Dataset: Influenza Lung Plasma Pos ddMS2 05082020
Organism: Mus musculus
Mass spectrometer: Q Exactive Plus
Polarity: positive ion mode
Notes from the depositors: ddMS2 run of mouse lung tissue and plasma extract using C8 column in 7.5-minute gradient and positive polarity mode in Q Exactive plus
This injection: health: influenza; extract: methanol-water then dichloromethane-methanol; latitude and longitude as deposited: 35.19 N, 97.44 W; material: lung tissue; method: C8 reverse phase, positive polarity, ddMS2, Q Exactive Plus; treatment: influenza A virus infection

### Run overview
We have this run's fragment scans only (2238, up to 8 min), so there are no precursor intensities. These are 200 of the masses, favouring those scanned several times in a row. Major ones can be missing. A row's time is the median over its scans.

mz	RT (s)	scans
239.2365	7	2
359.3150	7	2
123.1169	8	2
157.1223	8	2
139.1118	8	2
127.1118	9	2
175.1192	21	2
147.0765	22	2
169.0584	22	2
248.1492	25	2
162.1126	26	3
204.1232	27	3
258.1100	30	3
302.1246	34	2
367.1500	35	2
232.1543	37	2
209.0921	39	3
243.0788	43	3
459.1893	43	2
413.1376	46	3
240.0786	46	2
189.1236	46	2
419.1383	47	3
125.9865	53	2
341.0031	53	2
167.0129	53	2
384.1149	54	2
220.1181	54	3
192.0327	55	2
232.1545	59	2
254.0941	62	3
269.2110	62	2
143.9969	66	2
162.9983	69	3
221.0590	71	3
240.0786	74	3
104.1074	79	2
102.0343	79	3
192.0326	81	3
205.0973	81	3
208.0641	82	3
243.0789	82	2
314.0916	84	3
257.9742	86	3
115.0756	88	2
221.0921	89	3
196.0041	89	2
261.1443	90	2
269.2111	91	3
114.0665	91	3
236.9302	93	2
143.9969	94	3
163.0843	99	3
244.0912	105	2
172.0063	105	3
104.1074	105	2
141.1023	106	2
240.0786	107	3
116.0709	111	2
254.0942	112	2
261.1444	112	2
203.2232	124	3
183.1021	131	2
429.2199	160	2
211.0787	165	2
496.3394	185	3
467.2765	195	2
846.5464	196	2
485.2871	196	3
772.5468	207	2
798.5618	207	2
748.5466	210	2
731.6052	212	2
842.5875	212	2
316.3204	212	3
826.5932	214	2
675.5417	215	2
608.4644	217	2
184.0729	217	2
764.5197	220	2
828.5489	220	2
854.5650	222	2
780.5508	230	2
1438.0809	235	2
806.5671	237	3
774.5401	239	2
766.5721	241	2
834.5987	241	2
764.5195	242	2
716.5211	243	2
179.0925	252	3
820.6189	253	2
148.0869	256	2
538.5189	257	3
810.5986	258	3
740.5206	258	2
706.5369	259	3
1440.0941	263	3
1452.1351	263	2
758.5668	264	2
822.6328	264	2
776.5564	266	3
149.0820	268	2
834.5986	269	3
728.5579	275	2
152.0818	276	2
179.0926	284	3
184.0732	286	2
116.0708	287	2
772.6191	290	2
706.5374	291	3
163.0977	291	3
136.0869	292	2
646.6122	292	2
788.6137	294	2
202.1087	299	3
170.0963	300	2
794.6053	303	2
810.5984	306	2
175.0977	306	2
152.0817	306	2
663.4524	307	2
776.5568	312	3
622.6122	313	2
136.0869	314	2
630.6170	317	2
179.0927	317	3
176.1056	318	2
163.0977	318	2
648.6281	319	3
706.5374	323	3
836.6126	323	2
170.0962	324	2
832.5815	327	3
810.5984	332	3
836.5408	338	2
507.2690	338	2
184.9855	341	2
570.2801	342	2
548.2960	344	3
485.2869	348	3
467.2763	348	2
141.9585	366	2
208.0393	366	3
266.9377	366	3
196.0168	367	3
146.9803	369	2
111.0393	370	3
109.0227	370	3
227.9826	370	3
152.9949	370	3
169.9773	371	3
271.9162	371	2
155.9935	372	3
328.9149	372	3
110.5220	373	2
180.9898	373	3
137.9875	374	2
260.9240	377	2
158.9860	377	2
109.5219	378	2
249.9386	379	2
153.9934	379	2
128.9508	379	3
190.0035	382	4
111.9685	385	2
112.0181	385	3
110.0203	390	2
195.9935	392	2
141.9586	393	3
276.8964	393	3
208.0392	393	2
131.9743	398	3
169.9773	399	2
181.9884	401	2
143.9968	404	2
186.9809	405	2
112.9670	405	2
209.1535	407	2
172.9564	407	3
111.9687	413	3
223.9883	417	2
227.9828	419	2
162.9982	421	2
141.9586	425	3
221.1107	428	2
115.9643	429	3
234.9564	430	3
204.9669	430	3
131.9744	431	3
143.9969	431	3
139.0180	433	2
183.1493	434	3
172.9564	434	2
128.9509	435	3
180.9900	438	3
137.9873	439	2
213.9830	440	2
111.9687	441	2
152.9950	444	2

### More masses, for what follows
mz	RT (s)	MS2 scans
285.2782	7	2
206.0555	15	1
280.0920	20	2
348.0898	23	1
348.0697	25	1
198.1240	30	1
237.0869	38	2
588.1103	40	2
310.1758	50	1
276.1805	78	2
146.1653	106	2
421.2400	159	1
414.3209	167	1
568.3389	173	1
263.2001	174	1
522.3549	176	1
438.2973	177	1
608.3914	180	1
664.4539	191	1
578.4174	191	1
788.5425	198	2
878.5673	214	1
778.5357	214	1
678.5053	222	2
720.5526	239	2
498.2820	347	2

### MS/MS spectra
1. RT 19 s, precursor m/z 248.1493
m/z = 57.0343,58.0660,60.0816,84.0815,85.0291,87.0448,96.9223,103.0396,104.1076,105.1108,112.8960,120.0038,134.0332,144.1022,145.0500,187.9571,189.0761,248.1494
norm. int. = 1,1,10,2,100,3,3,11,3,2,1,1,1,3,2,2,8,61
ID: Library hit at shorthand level: CAR 4:0;O | C11H21NO5 | [M+H]+.

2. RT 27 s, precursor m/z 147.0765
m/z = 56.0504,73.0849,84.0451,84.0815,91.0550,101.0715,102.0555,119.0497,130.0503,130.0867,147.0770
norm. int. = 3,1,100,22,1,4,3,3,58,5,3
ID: Level 2: Glutamine | C5H10N2O3 | [M+H]+ | N=C(O)CCC(N)C(=O)O

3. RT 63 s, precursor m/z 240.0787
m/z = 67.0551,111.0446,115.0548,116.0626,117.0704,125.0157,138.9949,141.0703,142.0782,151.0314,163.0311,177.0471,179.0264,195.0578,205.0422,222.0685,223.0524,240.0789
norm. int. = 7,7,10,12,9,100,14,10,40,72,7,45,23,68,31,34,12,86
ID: Losses from the precursor: H2O to 222.0685, H2O + NH3 to 205.0422, CH3NO to 195.0578. [M+H]+ of C12H14ClNO2, probably Hydroxynorketamine, NC1(c2ccccc2Cl)CCCC(O)C1=O. (p = 0.72).
Candidates for C12H14ClNO2 [M+H]+, with the chance of each:
- 0.72 Hydroxynorketamine, NC1(c2ccccc2Cl)CCCC(O)C1=O
- 0.05 2-amino-2-(2-chlorophenyl)-5-hydroxycyclohexan-1-one, NC1(c2ccccc2Cl)CCC(O)CC1=O
- 0.23 something else

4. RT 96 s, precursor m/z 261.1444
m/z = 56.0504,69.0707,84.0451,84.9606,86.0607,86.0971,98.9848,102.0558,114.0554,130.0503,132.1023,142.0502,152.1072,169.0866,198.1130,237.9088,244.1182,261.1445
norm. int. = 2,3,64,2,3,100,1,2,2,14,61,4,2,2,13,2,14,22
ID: C11H20N2O5, seen as [M+H]+. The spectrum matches gamma-Glutamylleucine, CC(C)CC(N=C(O)CCC(N)C(=O)O)C(=O)O (MSI level 2). No standard was run, so an isomer is possible.

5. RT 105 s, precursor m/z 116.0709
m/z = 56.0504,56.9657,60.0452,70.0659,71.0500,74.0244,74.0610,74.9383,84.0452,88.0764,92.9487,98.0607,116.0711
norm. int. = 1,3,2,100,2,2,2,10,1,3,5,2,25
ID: Losses from the precursor: CH2O2 to 70.0659. [M+H]+ of C5H9NO2, probably Proline, O=C(O)C1CCCN1. (p = 0.78).
Candidates for C5H9NO2 [M+H]+, with the chance of each:
- 0.78 Proline, O=C(O)C1CCCN1
- 0.03 2-(prop-1-enylamino)acetic acid, CC=CNCC(=O)O
- 0.19 something else

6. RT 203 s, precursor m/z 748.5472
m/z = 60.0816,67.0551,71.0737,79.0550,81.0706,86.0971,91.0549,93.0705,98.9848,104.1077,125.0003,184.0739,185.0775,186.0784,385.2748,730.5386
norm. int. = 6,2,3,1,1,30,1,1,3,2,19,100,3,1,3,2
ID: Likely the lipid PC 32:1;O (C40H78NO9P, [M+H]+). (p = 0.81)

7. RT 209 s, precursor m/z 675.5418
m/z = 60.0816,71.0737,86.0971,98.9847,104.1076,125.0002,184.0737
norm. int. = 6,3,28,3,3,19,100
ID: [M+H]+ of SM 32:1;O2, C37H75N2O6P (rule-based lipid annotation).

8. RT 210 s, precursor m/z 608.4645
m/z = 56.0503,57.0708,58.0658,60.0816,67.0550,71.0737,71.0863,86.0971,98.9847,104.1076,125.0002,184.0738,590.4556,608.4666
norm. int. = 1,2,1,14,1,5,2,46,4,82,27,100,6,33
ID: lysophosphatidylcholine; LPC 24:0; C32H66NO7P; [M+H]+. Branching and the place of the chain on the backbone are not determined.

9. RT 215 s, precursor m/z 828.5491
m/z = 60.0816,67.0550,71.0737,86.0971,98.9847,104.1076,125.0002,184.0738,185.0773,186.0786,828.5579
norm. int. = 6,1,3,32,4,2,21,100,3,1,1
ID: Lipid: PC 40:9 (C48H78NO8P, [M+H]+).

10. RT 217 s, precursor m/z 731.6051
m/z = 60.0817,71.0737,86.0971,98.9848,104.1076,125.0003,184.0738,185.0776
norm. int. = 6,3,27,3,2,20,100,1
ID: Fragments are those of a sphingomyelin. Mass fits SM 36:1;O2, C41H83N2O6P, as [M+H]+. Only the total of carbons and double bonds is known.

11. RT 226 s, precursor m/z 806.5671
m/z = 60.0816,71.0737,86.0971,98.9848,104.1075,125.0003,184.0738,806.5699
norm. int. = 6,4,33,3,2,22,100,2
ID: [M+H]+ of PC 38:6, C46H80NO8P (rule-based lipid annotation).

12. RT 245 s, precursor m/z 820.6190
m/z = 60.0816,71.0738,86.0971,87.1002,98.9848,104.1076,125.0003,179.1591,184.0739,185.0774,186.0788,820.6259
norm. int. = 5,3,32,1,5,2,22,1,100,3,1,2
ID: Level 3: PC O-40:6 | C48H86NO7P | [M+H]+.

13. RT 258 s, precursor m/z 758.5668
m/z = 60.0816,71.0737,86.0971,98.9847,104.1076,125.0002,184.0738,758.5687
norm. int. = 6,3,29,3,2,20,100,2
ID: phosphatidylcholine; PC 34:2; C42H80NO8P; [M+H]+.

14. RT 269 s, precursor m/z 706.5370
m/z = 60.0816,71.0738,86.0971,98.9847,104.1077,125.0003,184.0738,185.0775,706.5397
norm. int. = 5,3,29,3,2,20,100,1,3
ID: Lipid: PC 30:0 (C38H76NO8P, [M+H]+).

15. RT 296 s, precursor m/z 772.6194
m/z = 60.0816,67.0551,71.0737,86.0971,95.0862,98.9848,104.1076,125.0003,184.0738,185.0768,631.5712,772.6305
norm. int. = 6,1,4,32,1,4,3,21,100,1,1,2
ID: [M+H]+ of PC O-36:2, C44H86NO7P (rule-based lipid annotation).

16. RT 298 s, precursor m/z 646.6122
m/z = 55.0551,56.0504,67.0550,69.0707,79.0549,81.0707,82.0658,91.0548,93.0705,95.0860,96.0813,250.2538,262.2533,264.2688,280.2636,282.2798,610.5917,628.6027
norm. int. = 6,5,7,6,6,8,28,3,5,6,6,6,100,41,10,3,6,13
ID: Lipid: Cer 42:3;O2 (C42H79NO3, [M+H]+).

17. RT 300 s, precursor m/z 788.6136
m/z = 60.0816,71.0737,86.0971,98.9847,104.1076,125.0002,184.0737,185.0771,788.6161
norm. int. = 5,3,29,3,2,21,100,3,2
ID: Fragments are those of a phosphatidylcholine. Mass fits PC 36:1, C44H86NO8P, as [M+H]+.

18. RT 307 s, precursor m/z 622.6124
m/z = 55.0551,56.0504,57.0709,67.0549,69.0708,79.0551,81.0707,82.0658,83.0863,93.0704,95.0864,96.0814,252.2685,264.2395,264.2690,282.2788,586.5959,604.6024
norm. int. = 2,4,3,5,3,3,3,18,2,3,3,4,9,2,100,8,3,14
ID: Level 3: Cer 18:1;O2/22:0 | C40H79NO3 | [M+H]+.

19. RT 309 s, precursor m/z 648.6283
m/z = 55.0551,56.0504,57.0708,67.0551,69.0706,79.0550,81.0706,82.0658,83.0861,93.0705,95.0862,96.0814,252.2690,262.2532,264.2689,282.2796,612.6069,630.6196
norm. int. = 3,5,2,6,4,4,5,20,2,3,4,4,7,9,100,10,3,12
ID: The fragments point to ceramide: Cer 18:1;O2/24:1, C42H81NO3, [M+H]+.

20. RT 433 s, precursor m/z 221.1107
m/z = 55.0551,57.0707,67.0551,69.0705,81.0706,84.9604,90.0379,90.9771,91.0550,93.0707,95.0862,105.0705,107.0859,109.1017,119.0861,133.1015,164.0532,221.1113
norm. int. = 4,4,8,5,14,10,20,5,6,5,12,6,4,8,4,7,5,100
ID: C12H16N2S, seen as [M+H]+; assigned to Xylazine, Cc1cccc(C)c1NC1=NCCCS1. (p = 0.91).
Candidates for C12H16N2S [M+H]+, with the chance of each:
- 0.91 Xylazine, Cc1cccc(C)c1NC1=NCCCS1
- 0.09 something else

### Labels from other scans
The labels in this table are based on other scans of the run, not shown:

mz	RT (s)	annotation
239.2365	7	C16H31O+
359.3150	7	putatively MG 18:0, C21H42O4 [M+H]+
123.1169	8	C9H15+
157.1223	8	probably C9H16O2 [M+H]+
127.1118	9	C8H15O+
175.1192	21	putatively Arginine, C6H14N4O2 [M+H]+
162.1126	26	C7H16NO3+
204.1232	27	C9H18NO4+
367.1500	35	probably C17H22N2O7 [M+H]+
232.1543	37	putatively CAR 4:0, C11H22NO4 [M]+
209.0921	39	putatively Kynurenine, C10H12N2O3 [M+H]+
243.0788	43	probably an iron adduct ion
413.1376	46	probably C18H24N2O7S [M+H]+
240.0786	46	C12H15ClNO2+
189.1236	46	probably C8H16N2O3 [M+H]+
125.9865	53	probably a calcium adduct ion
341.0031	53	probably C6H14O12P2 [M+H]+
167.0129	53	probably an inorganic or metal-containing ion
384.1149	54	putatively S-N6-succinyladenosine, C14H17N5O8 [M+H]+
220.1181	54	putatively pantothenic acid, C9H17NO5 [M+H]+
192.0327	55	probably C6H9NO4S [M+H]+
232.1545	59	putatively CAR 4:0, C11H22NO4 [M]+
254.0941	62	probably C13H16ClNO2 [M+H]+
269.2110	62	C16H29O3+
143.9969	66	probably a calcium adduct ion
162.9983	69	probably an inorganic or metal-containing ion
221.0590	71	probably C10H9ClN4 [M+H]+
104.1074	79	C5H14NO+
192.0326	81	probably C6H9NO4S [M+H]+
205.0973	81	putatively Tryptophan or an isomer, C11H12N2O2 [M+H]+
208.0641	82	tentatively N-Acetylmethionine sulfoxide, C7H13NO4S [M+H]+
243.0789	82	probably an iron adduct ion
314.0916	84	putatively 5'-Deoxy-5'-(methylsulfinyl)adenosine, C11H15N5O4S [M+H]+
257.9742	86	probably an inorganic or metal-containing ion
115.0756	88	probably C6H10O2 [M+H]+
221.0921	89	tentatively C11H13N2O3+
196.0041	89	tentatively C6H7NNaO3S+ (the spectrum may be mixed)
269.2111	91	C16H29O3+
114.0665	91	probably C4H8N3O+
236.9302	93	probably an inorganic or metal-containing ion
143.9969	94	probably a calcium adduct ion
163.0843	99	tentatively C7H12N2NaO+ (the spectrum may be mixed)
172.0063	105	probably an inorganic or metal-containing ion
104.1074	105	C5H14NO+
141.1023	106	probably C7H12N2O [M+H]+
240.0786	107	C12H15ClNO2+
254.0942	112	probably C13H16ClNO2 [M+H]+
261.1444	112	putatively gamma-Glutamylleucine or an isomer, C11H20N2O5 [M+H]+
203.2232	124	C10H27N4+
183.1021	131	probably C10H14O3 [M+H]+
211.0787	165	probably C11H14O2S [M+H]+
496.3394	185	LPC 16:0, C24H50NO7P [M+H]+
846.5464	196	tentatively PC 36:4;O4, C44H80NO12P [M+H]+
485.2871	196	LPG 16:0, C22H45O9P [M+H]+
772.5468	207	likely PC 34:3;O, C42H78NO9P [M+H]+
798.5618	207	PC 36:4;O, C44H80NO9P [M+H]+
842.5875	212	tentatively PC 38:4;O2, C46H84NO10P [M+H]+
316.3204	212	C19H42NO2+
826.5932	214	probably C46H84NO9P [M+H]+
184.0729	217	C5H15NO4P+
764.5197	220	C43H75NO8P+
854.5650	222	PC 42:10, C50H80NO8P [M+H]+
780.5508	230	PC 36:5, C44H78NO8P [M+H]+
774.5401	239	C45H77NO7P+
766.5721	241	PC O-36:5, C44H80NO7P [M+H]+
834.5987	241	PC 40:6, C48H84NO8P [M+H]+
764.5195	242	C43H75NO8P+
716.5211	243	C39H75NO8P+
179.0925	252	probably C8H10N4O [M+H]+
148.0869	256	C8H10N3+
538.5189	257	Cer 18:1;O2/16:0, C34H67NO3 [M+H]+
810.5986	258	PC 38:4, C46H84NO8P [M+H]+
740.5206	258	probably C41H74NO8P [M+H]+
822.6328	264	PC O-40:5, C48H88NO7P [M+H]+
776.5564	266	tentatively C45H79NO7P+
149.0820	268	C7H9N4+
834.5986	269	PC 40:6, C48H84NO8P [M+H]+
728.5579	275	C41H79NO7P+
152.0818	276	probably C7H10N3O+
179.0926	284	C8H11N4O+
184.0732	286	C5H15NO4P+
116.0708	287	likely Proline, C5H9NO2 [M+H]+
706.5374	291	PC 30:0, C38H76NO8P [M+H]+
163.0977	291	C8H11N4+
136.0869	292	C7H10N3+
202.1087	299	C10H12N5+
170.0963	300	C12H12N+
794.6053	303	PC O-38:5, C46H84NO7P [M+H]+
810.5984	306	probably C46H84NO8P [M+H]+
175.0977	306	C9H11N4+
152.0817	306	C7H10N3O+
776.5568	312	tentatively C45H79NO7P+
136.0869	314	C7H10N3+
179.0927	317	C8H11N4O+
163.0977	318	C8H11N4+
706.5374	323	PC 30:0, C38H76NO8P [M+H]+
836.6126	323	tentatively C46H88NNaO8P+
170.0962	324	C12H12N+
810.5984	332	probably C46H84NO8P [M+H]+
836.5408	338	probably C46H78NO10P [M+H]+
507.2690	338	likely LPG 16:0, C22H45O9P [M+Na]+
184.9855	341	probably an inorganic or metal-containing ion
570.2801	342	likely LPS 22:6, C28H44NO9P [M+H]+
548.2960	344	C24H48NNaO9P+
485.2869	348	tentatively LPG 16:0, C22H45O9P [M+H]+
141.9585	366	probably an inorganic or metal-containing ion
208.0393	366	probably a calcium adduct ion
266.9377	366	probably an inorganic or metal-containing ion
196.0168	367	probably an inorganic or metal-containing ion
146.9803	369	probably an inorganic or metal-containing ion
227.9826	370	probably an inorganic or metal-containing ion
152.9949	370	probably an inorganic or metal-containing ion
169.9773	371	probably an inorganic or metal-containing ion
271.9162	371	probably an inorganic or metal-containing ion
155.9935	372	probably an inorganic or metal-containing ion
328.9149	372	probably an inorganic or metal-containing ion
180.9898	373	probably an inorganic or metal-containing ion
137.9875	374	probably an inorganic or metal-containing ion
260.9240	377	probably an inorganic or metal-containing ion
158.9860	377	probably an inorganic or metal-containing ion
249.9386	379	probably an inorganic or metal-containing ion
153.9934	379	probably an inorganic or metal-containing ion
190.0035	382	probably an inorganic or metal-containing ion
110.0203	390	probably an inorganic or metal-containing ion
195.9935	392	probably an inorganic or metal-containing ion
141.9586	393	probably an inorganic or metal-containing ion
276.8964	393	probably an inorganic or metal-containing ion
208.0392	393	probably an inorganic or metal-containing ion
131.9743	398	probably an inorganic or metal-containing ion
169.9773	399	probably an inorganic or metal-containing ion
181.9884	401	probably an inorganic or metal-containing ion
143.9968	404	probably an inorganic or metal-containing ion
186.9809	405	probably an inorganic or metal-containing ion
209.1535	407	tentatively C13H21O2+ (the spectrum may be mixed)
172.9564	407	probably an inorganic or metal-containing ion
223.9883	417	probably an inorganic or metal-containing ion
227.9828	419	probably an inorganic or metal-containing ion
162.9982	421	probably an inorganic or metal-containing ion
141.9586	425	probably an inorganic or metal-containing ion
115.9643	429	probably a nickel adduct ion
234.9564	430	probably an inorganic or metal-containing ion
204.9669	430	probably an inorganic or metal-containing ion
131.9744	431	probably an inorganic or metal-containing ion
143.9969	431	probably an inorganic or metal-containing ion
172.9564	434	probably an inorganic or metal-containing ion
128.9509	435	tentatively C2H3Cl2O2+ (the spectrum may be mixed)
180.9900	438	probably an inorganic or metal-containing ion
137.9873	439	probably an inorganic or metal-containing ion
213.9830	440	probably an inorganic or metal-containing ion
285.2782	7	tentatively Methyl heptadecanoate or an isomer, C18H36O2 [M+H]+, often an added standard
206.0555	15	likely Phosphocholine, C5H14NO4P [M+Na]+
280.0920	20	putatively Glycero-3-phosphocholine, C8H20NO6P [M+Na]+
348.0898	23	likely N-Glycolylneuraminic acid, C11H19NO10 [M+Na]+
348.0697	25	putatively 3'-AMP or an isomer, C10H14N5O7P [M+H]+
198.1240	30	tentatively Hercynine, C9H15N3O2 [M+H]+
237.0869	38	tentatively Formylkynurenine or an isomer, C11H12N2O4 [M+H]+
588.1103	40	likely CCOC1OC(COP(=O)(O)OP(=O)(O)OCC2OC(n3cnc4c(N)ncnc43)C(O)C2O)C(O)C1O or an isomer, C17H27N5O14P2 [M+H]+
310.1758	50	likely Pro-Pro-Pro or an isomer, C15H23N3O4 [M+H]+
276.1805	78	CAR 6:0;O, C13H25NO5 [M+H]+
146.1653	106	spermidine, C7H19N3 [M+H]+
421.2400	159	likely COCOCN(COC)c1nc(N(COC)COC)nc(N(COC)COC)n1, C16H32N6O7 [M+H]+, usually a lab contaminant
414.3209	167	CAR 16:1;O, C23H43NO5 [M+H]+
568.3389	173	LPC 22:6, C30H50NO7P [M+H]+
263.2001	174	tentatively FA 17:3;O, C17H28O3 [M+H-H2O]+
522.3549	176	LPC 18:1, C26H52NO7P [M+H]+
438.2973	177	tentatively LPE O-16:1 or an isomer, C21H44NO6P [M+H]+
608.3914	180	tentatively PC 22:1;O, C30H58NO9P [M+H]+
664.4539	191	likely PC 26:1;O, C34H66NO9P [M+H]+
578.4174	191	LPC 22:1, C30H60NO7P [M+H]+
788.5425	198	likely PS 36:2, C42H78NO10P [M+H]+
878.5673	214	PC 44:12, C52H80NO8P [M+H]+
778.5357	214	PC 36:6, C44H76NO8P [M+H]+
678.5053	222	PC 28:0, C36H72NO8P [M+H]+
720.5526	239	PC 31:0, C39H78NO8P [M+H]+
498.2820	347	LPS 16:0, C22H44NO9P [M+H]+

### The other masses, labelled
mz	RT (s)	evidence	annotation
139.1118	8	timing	probably [M+H-H2O]+ of the molecule that gives 157.1223 (C9H16O2)
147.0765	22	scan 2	putatively Glutamine, C5H10N2O3 [M+H]+
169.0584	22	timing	probably [M+Na]+ of the molecule that gives 147.0765 (putatively Glutamine)
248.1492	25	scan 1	putatively CAR 4:0;O, C11H21NO5 [M+H]+
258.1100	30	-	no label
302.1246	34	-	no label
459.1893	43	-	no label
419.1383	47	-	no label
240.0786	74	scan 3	likely Hydroxynorketamine, C12H14ClNO2 [M+H]+
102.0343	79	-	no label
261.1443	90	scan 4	putatively gamma-Glutamylleucine or an isomer, C11H20N2O5 [M+H]+
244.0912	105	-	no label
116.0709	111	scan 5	likely Proline, C5H9NO2 [M+H]+
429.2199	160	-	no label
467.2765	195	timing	probably [M+H-H2O]+ of the molecule that gives 485.2871 (LPG 16:0)
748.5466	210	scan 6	likely PC 32:1;O, C40H78NO9P [M+H]+
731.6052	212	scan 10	SM 36:1;O2, C41H83N2O6P [M+H]+
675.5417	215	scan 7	SM 32:1;O2, C37H75N2O6P [M+H]+
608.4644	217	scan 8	LPC 24:0, C32H66NO7P [M+H]+
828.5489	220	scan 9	PC 40:9, C48H78NO8P [M+H]+
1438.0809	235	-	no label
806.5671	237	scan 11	PC 38:6, C46H80NO8P [M+H]+
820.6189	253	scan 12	PC O-40:6, C48H86NO7P [M+H]+
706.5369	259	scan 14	PC 30:0, C38H76NO8P [M+H]+
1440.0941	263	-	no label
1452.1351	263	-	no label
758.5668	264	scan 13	PC 34:2, C42H80NO8P [M+H]+
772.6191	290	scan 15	PC O-36:2, C44H86NO7P [M+H]+
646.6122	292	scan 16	Cer 42:3;O2, C42H79NO3 [M+H]+
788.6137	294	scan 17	PC 36:1, C44H86NO8P [M+H]+
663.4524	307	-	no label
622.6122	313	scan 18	Cer 18:1;O2/22:0, C40H79NO3 [M+H]+
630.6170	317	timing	probably [M+H-H2O]+ of the molecule that gives 648.6281 (Cer 18:1;O2/24:1)
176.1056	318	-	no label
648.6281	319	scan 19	Cer 18:1;O2/24:1, C42H81NO3 [M+H]+
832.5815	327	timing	probably [M+Na]+ of the molecule that gives 810.5984 (C46H84NO8P)
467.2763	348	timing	probably [M+H-H2O]+ of the molecule that gives 485.2869 (tentatively LPG 16:0)
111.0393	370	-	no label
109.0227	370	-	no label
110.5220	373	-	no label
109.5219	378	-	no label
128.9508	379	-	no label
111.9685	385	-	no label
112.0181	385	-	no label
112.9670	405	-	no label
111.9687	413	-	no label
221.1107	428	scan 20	Xylazine, C12H16N2S [M+H]+
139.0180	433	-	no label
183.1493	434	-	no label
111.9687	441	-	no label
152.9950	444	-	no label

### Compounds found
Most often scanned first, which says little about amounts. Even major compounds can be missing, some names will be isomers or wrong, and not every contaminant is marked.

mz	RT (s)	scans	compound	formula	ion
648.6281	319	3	Cer 18:1;O2/24:1	C42H81NO3	[M+H]+
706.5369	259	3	PC 30:0	C38H76NO8P	[M+H]+
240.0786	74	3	likely Hydroxynorketamine	C12H14ClNO2	[M+H]+
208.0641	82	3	tentatively N-Acetylmethionine sulfoxide	C7H13NO4S	[M+H]+
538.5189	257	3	Cer 18:1;O2/16:0	C34H67NO3	[M+H]+
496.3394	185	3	LPC 16:0	C24H50NO7P	[M+H]+
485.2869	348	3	tentatively LPG 16:0	C22H45O9P	[M+H]+
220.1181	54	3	putatively pantothenic acid	C9H17NO5	[M+H]+
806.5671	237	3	PC 38:6	C46H80NO8P	[M+H]+
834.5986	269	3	PC 40:6	C48H84NO8P	[M+H]+
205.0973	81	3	putatively Tryptophan or an isomer	C11H12N2O2	[M+H]+
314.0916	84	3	putatively 5'-Deoxy-5'-(methylsulfinyl)adenosine	C11H15N5O4S	[M+H]+
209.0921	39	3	putatively Kynurenine	C10H12N2O3	[M+H]+
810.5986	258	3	PC 38:4	C46H84NO8P	[M+H]+
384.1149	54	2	putatively S-N6-succinyladenosine	C14H17N5O8	[M+H]+
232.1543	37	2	putatively CAR 4:0	C11H22NO4	[M]+
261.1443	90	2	putatively gamma-Glutamylleucine or an isomer	C11H20N2O5	[M+H]+
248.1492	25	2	putatively CAR 4:0;O	C11H21NO5	[M+H]+
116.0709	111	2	likely Proline	C5H9NO2	[M+H]+
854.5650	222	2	PC 42:10	C50H80NO8P	[M+H]+
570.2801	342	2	likely LPS 22:6	C28H44NO9P	[M+H]+
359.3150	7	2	putatively MG 18:0	C21H42O4	[M+H]+
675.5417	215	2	SM 32:1;O2	C37H75N2O6P	[M+H]+
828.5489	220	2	PC 40:9	C48H78NO8P	[M+H]+
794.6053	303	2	PC O-38:5	C46H84NO7P	[M+H]+
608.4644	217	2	LPC 24:0	C32H66NO7P	[M+H]+
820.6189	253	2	PC O-40:6	C48H86NO7P	[M+H]+
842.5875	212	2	tentatively PC 38:4;O2	C46H84NO10P	[M+H]+
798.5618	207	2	PC 36:4;O	C44H80NO9P	[M+H]+
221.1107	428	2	Xylazine	C12H16N2S	[M+H]+
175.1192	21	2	putatively Arginine	C6H14N4O2	[M+H]+
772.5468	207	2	likely PC 34:3;O	C42H78NO9P	[M+H]+
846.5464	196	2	tentatively PC 36:4;O4	C44H80NO12P	[M+H]+
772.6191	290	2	PC O-36:2	C44H86NO7P	[M+H]+
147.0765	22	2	putatively Glutamine	C5H10N2O3	[M+H]+
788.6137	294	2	PC 36:1	C44H86NO8P	[M+H]+
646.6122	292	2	Cer 42:3;O2	C42H79NO3	[M+H]+
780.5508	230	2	PC 36:5	C44H78NO8P	[M+H]+
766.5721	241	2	PC O-36:5	C44H80NO7P	[M+H]+
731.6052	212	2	SM 36:1;O2	C41H83N2O6P	[M+H]+
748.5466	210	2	likely PC 32:1;O	C40H78NO9P	[M+H]+
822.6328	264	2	PC O-40:5	C48H88NO7P	[M+H]+
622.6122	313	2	Cer 18:1;O2/22:0	C40H79NO3	[M+H]+
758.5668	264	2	PC 34:2	C42H80NO8P	[M+H]+
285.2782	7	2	tentatively Methyl heptadecanoate or an isomer, often an added standard	C18H36O2	[M+H]+
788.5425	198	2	likely PS 36:2	C42H78NO10P	[M+H]+
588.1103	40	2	likely CCOC1OC(COP(=O)(O)OP(=O)(O)OCC2OC(n3cnc4c(N)ncnc43)C(O)C2O)C(O)C1O or an isomer	C17H27N5O14P2	[M+H]+
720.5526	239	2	PC 31:0	C39H78NO8P	[M+H]+
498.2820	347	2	LPS 16:0	C22H44NO9P	[M+H]+
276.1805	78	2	CAR 6:0;O	C13H25NO5	[M+H]+
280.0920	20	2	putatively Glycero-3-phosphocholine	C8H20NO6P	[M+Na]+
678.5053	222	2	PC 28:0	C36H72NO8P	[M+H]+
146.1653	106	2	spermidine	C7H19N3	[M+H]+
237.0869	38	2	tentatively Formylkynurenine or an isomer	C11H12N2O4	[M+H]+
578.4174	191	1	LPC 22:1	C30H60NO7P	[M+H]+
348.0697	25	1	putatively 3'-AMP or an isomer	C10H14N5O7P	[M+H]+
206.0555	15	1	likely Phosphocholine	C5H14NO4P	[M+Na]+
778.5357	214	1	PC 36:6	C44H76NO8P	[M+H]+
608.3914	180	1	tentatively PC 22:1;O	C30H58NO9P	[M+H]+
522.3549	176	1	LPC 18:1	C26H52NO7P	[M+H]+
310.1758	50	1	likely Pro-Pro-Pro or an isomer	C15H23N3O4	[M+H]+
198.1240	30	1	tentatively Hercynine	C9H15N3O2	[M+H]+
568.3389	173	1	LPC 22:6	C30H50NO7P	[M+H]+
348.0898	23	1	likely N-Glycolylneuraminic acid	C11H19NO10	[M+Na]+
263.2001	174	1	tentatively FA 17:3;O	C17H28O3	[M+H-H2O]+
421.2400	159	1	likely COCOCN(COC)c1nc(N(COC)COC)nc(N(COC)COC)n1, usually a lab contaminant	C16H32N6O7	[M+H]+
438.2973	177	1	tentatively LPE O-16:1 or an isomer	C21H44NO6P	[M+H]+
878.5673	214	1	PC 44:12	C52H80NO8P	[M+H]+
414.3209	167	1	CAR 16:1;O	C23H43NO5	[M+H]+
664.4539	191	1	likely PC 26:1;O	C34H66NO9P	[M+H]+